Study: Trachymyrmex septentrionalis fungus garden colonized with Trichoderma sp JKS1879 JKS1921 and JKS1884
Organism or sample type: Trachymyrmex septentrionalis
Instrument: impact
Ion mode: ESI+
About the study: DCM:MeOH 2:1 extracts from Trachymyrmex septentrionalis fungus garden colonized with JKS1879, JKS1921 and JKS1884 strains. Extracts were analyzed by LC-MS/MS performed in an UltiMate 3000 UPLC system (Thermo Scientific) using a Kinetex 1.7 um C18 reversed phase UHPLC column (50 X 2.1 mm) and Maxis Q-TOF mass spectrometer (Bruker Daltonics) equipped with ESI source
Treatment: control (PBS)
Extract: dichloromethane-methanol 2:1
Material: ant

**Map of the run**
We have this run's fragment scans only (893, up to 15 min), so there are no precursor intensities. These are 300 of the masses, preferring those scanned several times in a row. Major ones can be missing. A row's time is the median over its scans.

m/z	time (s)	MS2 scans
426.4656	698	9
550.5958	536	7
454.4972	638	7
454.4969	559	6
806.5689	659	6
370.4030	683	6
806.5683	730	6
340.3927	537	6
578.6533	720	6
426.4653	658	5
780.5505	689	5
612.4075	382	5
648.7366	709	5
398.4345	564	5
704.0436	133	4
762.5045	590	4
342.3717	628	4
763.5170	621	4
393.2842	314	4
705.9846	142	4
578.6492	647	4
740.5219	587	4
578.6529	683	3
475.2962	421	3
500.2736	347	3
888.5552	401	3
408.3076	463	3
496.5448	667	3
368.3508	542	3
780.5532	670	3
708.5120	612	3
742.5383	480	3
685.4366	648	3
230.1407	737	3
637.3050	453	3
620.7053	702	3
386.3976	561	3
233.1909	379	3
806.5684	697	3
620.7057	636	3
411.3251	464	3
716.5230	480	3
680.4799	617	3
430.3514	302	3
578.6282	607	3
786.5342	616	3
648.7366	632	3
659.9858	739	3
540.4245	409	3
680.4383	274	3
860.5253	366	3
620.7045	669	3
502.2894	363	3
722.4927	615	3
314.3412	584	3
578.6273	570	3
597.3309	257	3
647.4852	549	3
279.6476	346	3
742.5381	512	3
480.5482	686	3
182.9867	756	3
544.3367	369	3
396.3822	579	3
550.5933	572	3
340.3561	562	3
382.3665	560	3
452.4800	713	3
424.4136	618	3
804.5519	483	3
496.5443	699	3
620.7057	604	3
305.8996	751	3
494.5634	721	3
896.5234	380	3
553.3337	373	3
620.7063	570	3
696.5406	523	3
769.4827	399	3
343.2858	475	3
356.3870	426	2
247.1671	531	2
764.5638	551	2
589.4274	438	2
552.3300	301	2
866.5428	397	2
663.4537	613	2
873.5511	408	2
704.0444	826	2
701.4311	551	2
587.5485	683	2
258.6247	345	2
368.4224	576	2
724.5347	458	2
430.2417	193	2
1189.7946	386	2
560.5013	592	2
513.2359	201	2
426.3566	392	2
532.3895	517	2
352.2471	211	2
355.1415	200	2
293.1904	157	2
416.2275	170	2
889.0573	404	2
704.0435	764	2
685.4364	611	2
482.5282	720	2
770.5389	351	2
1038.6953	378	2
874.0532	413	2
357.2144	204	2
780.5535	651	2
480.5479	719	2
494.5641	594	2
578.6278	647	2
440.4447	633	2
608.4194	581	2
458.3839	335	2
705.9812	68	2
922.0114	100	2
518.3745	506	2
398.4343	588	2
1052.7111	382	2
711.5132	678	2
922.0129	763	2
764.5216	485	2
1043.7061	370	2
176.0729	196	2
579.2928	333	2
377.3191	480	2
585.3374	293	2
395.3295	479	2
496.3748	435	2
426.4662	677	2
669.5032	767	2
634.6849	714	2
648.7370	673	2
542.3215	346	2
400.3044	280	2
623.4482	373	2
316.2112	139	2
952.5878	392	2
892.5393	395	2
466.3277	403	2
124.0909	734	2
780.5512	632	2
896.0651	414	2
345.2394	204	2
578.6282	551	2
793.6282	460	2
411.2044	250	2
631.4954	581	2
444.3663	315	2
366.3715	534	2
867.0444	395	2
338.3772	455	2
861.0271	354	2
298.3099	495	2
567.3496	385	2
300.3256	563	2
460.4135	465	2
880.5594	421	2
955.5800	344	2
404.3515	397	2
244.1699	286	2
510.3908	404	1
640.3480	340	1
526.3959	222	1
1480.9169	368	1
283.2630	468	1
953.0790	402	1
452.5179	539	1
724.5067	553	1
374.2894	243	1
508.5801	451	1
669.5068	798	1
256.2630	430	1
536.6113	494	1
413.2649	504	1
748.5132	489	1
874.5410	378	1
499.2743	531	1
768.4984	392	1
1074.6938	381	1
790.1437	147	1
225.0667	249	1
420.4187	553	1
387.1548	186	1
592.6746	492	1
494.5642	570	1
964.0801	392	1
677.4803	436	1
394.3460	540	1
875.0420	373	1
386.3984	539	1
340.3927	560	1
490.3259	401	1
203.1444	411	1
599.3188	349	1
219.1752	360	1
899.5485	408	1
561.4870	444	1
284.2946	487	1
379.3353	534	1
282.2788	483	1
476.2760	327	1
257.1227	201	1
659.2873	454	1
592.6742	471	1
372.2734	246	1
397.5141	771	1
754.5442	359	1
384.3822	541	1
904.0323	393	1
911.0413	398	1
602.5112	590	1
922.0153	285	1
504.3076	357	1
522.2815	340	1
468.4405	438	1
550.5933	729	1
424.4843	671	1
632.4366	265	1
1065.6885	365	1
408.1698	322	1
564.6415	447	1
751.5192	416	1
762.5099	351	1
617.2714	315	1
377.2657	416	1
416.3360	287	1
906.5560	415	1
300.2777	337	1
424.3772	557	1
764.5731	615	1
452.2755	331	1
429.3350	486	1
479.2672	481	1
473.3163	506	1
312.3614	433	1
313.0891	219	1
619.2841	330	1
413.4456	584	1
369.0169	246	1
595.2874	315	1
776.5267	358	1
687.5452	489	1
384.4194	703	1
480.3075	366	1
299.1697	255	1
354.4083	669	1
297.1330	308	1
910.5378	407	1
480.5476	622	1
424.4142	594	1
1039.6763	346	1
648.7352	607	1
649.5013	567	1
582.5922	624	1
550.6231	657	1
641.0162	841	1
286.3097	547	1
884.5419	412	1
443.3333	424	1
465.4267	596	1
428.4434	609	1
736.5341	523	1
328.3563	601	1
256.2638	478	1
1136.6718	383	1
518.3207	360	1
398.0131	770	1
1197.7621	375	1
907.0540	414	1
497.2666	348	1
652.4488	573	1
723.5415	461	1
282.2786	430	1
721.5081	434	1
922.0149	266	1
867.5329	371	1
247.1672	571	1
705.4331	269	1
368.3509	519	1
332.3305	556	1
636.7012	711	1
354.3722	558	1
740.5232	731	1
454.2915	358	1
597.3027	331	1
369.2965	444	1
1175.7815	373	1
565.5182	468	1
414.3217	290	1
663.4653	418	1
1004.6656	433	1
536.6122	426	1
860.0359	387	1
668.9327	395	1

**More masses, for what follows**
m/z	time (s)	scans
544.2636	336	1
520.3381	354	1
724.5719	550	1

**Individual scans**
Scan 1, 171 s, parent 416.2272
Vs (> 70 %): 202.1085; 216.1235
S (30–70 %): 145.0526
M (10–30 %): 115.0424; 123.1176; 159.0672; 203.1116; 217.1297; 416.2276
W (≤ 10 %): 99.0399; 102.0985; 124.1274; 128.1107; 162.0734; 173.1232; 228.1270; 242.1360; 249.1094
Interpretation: Likely formula C20H33NO8 ([M+H]+, ion C20H34NO8+). This scan alone may not settle the call.
Candidates for C20H33NO8 [M+H]+, with the chance of each: COC(=O)CCC(=O)OCCN1C(C)(C)CC(OC(=O)CCC(=O)O)CC1(C)C (in silico), p=16%; not listed, p=84%
Peaks: m/z 416.2276 C20H34NO8+ (precursor); m/z 216.1235 C10H18NO4+; m/z 202.1085 C9H16NO4+; m/z 145.0526 C9H7NO+•; m/z 123.1176 C9H15+; m/z 115.0424 C8H5N+•

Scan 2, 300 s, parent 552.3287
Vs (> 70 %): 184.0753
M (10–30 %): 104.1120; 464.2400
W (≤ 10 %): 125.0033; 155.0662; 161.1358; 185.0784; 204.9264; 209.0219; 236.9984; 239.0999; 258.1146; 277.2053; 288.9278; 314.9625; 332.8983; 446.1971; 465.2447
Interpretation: Tentatively the lipid LPC 18:2;O2 (C26H50NO9P, [M+H]+). This scan alone may not settle the call.
Peaks: m/z 258.1146 C15H16NO3+; m/z 184.0753 C5H15NO4P+

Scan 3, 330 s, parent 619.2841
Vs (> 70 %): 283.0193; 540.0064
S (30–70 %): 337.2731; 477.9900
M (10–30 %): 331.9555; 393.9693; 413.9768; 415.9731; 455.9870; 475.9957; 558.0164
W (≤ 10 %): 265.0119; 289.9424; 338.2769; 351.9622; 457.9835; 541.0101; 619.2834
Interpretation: Likely the lipid LPI 18:2 (C27H49O12P, [M+Na]+). Much of the strong signal is not assigned to this ion.

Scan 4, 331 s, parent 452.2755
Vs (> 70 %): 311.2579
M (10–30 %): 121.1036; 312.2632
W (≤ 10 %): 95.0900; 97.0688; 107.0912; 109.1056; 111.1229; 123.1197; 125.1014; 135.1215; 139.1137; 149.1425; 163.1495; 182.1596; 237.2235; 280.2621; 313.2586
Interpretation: Lipid: LPE 16:1 (C21H42NO7P, [M+H]+).
Peaks: m/z 237.2235 C16H29O+

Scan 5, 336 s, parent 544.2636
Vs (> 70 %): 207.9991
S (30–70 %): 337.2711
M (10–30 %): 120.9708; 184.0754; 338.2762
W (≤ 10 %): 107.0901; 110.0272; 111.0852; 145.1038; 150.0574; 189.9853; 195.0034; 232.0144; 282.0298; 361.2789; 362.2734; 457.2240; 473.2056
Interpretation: Tentatively the lipid LPS 18:2 (C24H44NO9P, [M+Na]+). Another ion of the same compound would help confirm this.
Peaks: m/z 207.9991 C3H8NNaO6P+; m/z 195.0034 C3H9NaO6P+

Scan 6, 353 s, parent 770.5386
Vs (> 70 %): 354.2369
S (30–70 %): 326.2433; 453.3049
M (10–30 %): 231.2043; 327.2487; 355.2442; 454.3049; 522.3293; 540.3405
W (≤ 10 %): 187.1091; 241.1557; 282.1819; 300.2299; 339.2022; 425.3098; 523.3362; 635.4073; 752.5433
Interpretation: Likely formula C38H71N7O9 ([M+H]+, ion C38H72N7O9+).
Peaks: m/z 523.3362 C23H47N4O9+; m/z 453.3049 C18H41N6O7+; m/z 425.3098 C17H41N6O6+; m/z 354.2369 C13H32N5O6+; m/z 326.2433 C15H30N6O2+•; m/z 300.2299 C15H30N3O3+; m/z 282.1819 C14H24N3O3+; m/z 241.1557 C12H21N2O3+; m/z 187.1091 C8H15N2O3+

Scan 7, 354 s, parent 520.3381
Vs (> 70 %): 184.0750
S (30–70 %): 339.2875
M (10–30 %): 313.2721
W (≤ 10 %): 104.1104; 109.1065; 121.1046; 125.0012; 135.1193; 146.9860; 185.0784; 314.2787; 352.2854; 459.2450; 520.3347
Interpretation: Tentatively the lipid LPC 18:2 (C26H50NO7P, [M+H]+). This scan alone may not settle the call.
Peaks: m/z 184.0750 C5H15NO4P+; m/z 146.9860 C4H4O4P+

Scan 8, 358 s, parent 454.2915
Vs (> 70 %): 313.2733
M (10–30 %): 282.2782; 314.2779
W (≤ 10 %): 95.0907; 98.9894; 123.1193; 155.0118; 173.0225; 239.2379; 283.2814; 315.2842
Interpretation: Level 3: LPE 16:0 | C21H44NO7P | [M+H]+. The spectrum gives chain length, not branching or attachment site.
Peaks: m/z 155.0118 C3H8O5P+

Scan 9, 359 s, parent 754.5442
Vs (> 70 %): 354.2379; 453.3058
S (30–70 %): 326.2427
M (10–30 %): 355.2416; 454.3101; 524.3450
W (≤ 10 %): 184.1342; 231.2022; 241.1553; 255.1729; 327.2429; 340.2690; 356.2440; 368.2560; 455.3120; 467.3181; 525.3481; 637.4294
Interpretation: Tentatively CCCCCCCC(=O)NCC(=O)NC(C)C(=O)NC(CC(C)C)C(=O)NC(C)(C)C(=O)NC(C)C(=O)NC(C(=O)NC(CO)CC(C)C)C(C)CC or a related isomer (C38H71N7O8, [M+H]+).
Peaks: m/z 637.4294 C32H57N6O7+ (loss of C6H15NO); m/z 453.3058 C18H41N6O7+; m/z 326.2427 C12H32N5O5+; m/z 255.1729 C13H23N2O3+; m/z 241.1553 C12H21N2O3+; m/z 184.1342 C10H18NO2+

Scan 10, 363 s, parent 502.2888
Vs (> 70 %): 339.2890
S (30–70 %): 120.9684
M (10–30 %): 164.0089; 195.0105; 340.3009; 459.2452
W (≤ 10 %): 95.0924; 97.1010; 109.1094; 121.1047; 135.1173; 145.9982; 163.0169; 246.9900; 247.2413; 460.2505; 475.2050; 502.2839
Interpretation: Likely formula C23H46NO7P ([M+Na]+, ion C23H46NNaO7P+).
Peaks: m/z 339.2890 C19H40NaO3+ (loss of C4H6NO4P); m/z 164.0089 C2H8NNaO4P+; m/z 145.9982 C2H6NNaO3P+; m/z 135.1173 C10H15+; m/z 120.9684 C2H2O4P+; m/z 97.1010 C7H13+

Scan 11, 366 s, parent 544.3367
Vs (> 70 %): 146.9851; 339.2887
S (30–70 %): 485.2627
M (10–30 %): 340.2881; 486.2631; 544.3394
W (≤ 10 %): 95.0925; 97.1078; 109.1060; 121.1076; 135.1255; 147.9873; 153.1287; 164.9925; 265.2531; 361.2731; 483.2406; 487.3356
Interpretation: Likely formula C26H52NO7P ([M+Na]+, ion C26H52NNaO7P+). Class: Glycerophospholipids.
Peaks: m/z 544.3394 C26H52NNaO7P+ (precursor); m/z 361.2731 C21H38NaO3+ (loss of C5H14NO4P); m/z 339.2887 C19H40NaO3+; m/z 164.9925 C2H7NaO5P+; m/z 146.9851 C4H4O4P+

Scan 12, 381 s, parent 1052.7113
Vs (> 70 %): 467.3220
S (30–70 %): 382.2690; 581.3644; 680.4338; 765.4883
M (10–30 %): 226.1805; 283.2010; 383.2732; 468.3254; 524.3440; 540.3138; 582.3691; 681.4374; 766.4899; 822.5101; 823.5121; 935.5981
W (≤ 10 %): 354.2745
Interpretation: Tentatively CCCCCCCC(=O)NC(C)(CC)C(=O)NCC(=O)NC(C(=O)NC(C)(C)C(=O)NCC(=O)NCC(=O)NC(C(=O)NC(C)(C)C(=O)NCC(=O)NC(C(=O)NC(CO)CC(C)C)C(C)CC)C(C)C)C(C)C or a related isomer (C51H93N11O12, [M+H]+). Class: Polypeptides.
Candidates for C51H93N11O12 [M+H]+, with the chance of each: CCCCCCCC(=O)NC(C)(CC)C(=O)NCC(=O)NC(C(=O)NC(C)(C)C(=O)NCC(=O)NCC(=O)NC(C(=O)NC(C)(C)C(=O)NCC(=O)NC(C(=O)NC(CO)CC(C)C)C(C)CC)C(C)C)C(C)C, p=31%; Hypocrin NPDG G, CCCCCCCC(=O)NC(C)(C)C(=O)NCC(=O)NC(CC(C)C)C(=O)NC(C)(C)C(=O)NCC(=O)NCC(=O)NC(C(=O)NC(C)(C)C(=O)NCC(=O)NC(C(=O)NC(CO)CC(C)C)C(C)CC)C(C)C, p=4%; not listed, p=65%
Peaks: m/z 935.5981 C45H79N10O11+ (loss of C6H15NO); m/z 283.2010 C11H23N8O+; m/z 226.1805 C13H24NO2+

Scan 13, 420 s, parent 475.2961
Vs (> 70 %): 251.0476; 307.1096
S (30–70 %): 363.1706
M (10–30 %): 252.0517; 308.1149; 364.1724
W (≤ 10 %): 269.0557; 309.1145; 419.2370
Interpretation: Likely formula C28H43O4P ([M+H]+, ion C28H44O4P+). Class: Organic phosphoric acids and derivatives.
Peaks: m/z 307.1096 C16H20O4P+ (loss of C12H24); m/z 251.0476 C12H12O4P+

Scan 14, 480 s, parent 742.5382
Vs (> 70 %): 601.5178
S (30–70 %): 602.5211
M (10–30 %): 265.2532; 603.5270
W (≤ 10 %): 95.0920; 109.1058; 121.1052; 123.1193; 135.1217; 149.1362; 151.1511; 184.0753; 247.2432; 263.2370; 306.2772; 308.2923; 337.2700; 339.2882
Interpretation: [M+H]+ of PE 36:3, C41H76NO8P (rule-based lipid annotation).
Peaks: m/z 265.2532 C18H33O+

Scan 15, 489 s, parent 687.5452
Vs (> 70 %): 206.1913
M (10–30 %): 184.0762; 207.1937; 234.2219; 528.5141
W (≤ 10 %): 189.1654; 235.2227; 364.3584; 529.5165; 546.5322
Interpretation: Likely the lipid PE-Cer 36:2;O2 (C38H75N2O6P, [M+H]+).
Peaks: m/z 234.2219 C16H28N+; m/z 206.1913 C14H24N+; m/z 184.0762 C12H10NO+

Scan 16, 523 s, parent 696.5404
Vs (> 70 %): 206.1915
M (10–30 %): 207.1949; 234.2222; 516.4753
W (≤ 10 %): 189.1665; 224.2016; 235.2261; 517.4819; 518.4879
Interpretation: Tentatively the lipid HexCer 34:3;O2 (C40H73NO8, [M+H]+).
Peaks: m/z 517.4819 C38H61+; m/z 234.2222 C16H28N+; m/z 206.1915 C14H24N+

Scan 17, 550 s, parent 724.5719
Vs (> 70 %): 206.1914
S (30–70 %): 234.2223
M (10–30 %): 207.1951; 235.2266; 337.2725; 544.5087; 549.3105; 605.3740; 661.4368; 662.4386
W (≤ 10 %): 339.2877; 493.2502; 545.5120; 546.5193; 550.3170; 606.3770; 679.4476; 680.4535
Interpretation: Tentatively the lipid HexCer 36:3;O2 (C42H77NO8, [M+H]+).
Peaks: m/z 234.2223 C16H28N+; m/z 206.1914 C14H24N+

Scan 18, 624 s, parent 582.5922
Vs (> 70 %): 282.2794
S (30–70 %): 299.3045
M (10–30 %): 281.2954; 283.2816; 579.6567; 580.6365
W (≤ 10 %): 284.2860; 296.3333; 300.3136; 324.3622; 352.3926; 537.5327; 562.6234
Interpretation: Tentatively N-[2-(hexadecanoylamino)ethyl]octadecanamide, CCCCCCCCCCCCCCCCCC(=O)NCCNC(=O)CCCCCCCCCCCCCCC or a related isomer (C36H72N2O2, [M+NH4]+). This scan alone may not settle the call.
Peaks: m/z 296.3333 C20H42N+; m/z 282.2794 C18H36NO+; m/z 281.2954 C18H37N2+

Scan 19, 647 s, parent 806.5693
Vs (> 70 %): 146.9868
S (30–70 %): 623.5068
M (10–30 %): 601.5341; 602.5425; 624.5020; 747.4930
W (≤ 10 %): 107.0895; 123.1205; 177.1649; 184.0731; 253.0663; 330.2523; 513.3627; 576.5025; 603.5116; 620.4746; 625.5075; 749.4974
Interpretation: Likely the lipid PC 38:6 (C46H80NO8P, [M+H]+).
Peaks: m/z 601.5341 C36H74O4P+; m/z 576.5025 C36H66NO4+; m/z 513.3627 C32H49O5+; m/z 177.1649 C13H21+

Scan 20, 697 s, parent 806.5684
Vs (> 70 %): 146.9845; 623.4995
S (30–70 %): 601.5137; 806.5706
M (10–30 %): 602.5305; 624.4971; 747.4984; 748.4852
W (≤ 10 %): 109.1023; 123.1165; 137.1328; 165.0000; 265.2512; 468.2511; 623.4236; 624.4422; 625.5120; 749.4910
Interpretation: Lipid PC 38:6 (C46H80NO8P, [M+H]+); chains and positions are not fixed.
Peaks: m/z 806.5706 C46H81NO8P+ (precursor); m/z 747.4984 C43H72O8P+ (loss of C3H9N); m/z 624.4971 C33H71NO7P+ (loss of C13H10O); m/z 624.4422 C35H63NO6P+ (loss of C11H18O2); m/z 146.9845 C4H4O4P+; m/z 137.1328 C10H17+; m/z 109.1023 C8H13+

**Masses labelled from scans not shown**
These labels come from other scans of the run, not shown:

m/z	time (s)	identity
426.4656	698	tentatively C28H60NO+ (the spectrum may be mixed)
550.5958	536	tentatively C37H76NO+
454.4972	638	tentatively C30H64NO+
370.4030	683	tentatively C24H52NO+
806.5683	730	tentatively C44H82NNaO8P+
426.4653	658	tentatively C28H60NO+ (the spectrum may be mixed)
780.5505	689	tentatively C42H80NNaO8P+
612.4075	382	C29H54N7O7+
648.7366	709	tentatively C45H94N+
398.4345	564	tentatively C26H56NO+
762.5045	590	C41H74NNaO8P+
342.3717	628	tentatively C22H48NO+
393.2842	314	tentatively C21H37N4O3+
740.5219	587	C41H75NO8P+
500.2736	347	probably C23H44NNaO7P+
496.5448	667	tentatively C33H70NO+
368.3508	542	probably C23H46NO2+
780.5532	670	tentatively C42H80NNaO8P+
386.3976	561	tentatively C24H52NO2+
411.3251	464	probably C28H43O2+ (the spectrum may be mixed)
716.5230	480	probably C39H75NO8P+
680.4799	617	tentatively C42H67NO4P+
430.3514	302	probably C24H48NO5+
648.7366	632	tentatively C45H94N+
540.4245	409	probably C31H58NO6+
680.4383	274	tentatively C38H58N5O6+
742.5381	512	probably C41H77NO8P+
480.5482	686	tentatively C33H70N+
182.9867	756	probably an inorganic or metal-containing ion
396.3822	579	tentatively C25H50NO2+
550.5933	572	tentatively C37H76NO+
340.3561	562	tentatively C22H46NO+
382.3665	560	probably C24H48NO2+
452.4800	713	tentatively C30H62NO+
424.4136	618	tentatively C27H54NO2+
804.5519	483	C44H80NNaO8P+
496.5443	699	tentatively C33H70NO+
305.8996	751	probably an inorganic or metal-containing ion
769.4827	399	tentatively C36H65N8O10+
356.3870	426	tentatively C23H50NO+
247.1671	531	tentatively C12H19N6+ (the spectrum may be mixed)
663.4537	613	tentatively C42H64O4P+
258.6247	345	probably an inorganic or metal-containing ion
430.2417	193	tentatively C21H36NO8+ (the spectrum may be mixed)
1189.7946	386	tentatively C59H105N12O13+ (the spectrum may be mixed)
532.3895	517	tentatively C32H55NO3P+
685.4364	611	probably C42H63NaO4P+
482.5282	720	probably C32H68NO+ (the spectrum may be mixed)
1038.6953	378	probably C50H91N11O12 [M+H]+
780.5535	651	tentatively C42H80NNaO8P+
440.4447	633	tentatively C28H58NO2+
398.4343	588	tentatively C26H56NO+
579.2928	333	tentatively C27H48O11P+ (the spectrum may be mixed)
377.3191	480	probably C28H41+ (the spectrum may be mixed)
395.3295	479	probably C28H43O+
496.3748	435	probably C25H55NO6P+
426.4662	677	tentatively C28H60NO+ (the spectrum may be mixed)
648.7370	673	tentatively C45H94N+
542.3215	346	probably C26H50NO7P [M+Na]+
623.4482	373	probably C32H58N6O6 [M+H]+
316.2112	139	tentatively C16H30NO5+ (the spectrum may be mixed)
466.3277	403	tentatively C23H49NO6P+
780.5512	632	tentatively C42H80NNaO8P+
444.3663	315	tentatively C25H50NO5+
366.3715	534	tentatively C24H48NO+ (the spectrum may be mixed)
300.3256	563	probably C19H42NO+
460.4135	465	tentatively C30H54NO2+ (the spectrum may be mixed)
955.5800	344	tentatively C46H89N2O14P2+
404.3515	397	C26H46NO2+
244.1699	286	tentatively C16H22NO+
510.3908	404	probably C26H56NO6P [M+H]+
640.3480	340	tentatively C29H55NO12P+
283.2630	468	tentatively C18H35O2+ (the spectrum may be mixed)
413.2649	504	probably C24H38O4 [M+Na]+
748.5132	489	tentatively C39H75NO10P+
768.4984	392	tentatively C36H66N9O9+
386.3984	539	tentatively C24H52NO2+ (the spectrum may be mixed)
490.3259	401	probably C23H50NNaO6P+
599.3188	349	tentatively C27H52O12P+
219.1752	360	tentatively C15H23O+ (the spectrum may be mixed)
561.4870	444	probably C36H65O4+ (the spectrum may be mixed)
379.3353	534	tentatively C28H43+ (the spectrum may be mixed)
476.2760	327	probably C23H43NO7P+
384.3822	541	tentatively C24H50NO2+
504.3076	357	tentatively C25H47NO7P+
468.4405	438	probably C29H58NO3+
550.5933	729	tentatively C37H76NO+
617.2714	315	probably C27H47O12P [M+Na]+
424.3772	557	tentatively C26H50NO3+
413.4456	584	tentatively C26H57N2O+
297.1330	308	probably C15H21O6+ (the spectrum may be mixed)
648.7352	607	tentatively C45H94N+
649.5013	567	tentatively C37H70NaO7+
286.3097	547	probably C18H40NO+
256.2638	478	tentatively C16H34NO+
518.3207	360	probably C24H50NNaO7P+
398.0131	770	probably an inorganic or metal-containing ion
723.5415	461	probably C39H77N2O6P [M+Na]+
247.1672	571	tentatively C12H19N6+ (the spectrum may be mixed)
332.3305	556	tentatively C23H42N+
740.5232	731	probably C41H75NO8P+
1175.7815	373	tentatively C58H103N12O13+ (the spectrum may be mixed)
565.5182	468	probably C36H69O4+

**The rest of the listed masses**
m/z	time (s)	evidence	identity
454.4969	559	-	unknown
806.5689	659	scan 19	likely PC 38:6, C46H80NO8P [M+H]+
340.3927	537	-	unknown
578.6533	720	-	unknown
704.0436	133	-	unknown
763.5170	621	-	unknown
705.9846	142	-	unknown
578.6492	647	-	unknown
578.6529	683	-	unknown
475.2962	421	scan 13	probably C28H43O4P [M+H]+
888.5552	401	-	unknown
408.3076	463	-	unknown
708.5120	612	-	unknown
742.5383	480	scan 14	PE 36:3, C41H76NO8P [M+H]+
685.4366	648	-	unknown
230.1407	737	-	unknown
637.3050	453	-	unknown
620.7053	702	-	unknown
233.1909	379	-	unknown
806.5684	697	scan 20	PC 38:6, C46H80NO8P [M+H]+
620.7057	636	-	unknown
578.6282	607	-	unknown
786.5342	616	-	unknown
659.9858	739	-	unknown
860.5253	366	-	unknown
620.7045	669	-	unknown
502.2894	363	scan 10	probably C23H46NO7P [M+Na]+
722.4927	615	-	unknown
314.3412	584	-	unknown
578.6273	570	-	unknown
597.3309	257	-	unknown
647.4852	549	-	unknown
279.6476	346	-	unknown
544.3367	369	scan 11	probably C26H52NO7P [M+Na]+
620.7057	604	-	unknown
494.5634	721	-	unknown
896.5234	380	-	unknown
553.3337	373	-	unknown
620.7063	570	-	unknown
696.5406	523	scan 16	tentatively HexCer 34:3;O2, C40H73NO8 [M+H]+
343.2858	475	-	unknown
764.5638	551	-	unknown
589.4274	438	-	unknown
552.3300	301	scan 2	tentatively LPC 18:2;O2, C26H50NO9P [M+H]+
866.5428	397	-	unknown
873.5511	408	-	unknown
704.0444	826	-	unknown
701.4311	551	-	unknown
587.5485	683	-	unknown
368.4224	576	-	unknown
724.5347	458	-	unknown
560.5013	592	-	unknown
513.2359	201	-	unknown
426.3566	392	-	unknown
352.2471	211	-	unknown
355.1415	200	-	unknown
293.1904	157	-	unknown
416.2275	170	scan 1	probably C20H33NO8 [M+H]+
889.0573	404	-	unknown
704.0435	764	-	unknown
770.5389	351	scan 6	probably C38H71N7O9 [M+H]+
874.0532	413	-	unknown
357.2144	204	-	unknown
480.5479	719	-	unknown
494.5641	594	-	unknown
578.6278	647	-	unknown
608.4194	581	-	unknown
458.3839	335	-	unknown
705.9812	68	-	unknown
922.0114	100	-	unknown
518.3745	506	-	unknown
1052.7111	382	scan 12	tentatively CCCCCCCC(=O)NC(C)(CC)C(=O)NCC(=O)NC(C(=O)NC(C)(C)C(=O)NCC(=O)NCC(=O)NC(C(=O)NC(C)(C)C(=O)NCC(=O)NC(C(=O)NC(CO)CC(C)C)C(C)CC)C(C)C)C(C)C or an isomer, C51H93N11O12 [M+H]+
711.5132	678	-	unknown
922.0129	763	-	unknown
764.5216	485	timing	probably [M+Na]+ of the molecule that gives 742.5383 (PE 36:3)
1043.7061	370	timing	probably [2M+H]+ of the molecule that gives 544.3367 (C26H52NO7P)
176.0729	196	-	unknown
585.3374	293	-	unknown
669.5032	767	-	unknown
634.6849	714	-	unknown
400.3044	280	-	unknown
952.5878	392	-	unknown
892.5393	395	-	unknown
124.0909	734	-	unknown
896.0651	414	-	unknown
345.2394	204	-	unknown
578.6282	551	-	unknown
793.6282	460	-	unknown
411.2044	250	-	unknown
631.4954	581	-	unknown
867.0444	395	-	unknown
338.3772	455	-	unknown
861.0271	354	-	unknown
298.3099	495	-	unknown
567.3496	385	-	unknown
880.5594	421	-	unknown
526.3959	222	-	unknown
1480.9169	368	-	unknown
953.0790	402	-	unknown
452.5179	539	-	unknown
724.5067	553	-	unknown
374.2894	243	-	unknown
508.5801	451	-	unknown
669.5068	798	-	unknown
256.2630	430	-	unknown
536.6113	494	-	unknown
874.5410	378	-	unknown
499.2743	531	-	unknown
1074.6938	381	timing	probably [M+Na]+ of the molecule that gives 1052.7111 (C51H93N11O12)
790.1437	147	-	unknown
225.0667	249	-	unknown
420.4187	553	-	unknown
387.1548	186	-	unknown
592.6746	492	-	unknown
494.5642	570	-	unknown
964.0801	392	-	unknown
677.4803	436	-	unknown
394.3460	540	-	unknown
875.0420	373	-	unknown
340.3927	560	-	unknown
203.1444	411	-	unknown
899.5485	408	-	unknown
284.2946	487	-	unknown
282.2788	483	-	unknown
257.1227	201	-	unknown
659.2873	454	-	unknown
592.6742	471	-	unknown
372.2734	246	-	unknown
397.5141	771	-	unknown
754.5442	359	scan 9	tentatively CCCCCCCC(=O)NCC(=O)NC(C)C(=O)NC(CC(C)C)C(=O)NC(C)(C)C(=O)NC(C)C(=O)NC(C(=O)NC(CO)CC(C)C)C(C)CC or an isomer, C38H71N7O8 [M+H]+
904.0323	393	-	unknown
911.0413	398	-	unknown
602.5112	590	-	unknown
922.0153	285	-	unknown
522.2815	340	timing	probably [M+H]+ of the molecule that gives 544.2636 (tentatively LPS 18:2)
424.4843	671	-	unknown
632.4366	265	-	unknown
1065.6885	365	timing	probably [2M+Na]+ of the molecule that gives 544.3367 (C26H52NO7P)
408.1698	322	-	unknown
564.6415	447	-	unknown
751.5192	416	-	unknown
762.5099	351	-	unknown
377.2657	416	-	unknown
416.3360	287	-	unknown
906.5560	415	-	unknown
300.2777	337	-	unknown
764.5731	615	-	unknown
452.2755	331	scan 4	LPE 16:1, C21H42NO7P [M+H]+
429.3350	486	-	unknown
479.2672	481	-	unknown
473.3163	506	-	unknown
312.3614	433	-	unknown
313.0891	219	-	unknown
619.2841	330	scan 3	likely LPI 18:2, C27H49O12P [M+Na]+ (the spectrum may be mixed)
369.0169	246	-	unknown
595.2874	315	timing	probably [M+H]+ of the molecule that gives 617.2714 (C27H47O12P)
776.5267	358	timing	probably [M+Na]+ of the molecule that gives 754.5442 (C38H71N7O8)
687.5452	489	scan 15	likely PE-Cer 36:2;O2, C38H75N2O6P [M+H]+
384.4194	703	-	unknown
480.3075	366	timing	probably [M+H]+ of the molecule that gives 502.2894 (C23H46NO7P)
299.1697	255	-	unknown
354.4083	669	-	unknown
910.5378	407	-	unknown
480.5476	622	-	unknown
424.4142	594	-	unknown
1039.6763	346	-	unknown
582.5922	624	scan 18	tentatively N-[2-(hexadecanoylamino)ethyl]octadecanamide or an isomer, C36H72N2O2 [M+NH4]+, usually a lab contaminant
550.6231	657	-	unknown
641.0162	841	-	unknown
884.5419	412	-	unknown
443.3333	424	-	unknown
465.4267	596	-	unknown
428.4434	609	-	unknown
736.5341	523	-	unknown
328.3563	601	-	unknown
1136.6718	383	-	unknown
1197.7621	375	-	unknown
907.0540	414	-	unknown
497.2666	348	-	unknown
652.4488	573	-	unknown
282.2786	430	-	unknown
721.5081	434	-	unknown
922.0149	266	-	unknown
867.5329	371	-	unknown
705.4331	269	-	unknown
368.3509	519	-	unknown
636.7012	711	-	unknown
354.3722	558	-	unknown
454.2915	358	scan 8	LPE 16:0, C21H44NO7P [M+H]+
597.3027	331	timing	probably [M+H]+ of the molecule that gives 619.2841 (likely LPI 18:2)
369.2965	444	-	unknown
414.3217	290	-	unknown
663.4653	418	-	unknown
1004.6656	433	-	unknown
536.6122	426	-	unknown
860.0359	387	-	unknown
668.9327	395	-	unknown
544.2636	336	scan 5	tentatively LPS 18:2, C24H44NO9P [M+Na]+
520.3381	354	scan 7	tentatively LPC 18:2, C26H50NO7P [M+H]+
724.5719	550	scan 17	tentatively HexCer 36:3;O2, C42H77NO8 [M+H]+

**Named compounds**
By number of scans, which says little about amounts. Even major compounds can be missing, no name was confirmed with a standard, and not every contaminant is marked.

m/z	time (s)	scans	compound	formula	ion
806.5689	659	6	likely PC 38:6	C46H80NO8P	[M+H]+
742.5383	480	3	PE 36:3	C41H76NO8P	[M+H]+
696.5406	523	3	tentatively HexCer 34:3;O2	C40H73NO8	[M+H]+
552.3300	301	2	tentatively LPC 18:2;O2	C26H50NO9P	[M+H]+
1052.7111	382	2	tentatively CCCCCCCC(=O)NC(C)(CC)C(=O)NCC(=O)NC(C(=O)NC(C)(C)C(=O)NCC(=O)NCC(=O)NC(C(=O)NC(C)(C)C(=O)NCC(=O)NC(C(=O)NC(CO)CC(C)C)C(C)CC)C(C)C)C(C)C or an isomer	C51H93N11O12	[M+H]+
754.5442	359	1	tentatively CCCCCCCC(=O)NCC(=O)NC(C)C(=O)NC(CC(C)C)C(=O)NC(C)(C)C(=O)NC(C)C(=O)NC(C(=O)NC(CO)CC(C)C)C(C)CC or an isomer	C38H71N7O8	[M+H]+
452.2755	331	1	LPE 16:1	C21H42NO7P	[M+H]+
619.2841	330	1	likely LPI 18:2 (the spectrum may be mixed)	C27H49O12P	[M+Na]+
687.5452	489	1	likely PE-Cer 36:2;O2	C38H75N2O6P	[M+H]+
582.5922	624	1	tentatively N-[2-(hexadecanoylamino)ethyl]octadecanamide or an isomer, usually a lab contaminant	C36H72N2O2	[M+NH4]+
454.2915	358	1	LPE 16:0	C21H44NO7P	[M+H]+
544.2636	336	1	tentatively LPS 18:2	C24H44NO9P	[M+Na]+
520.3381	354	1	tentatively LPC 18:2	C26H50NO7P	[M+H]+
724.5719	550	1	tentatively HexCer 36:3;O2	C42H77NO8	[M+H]+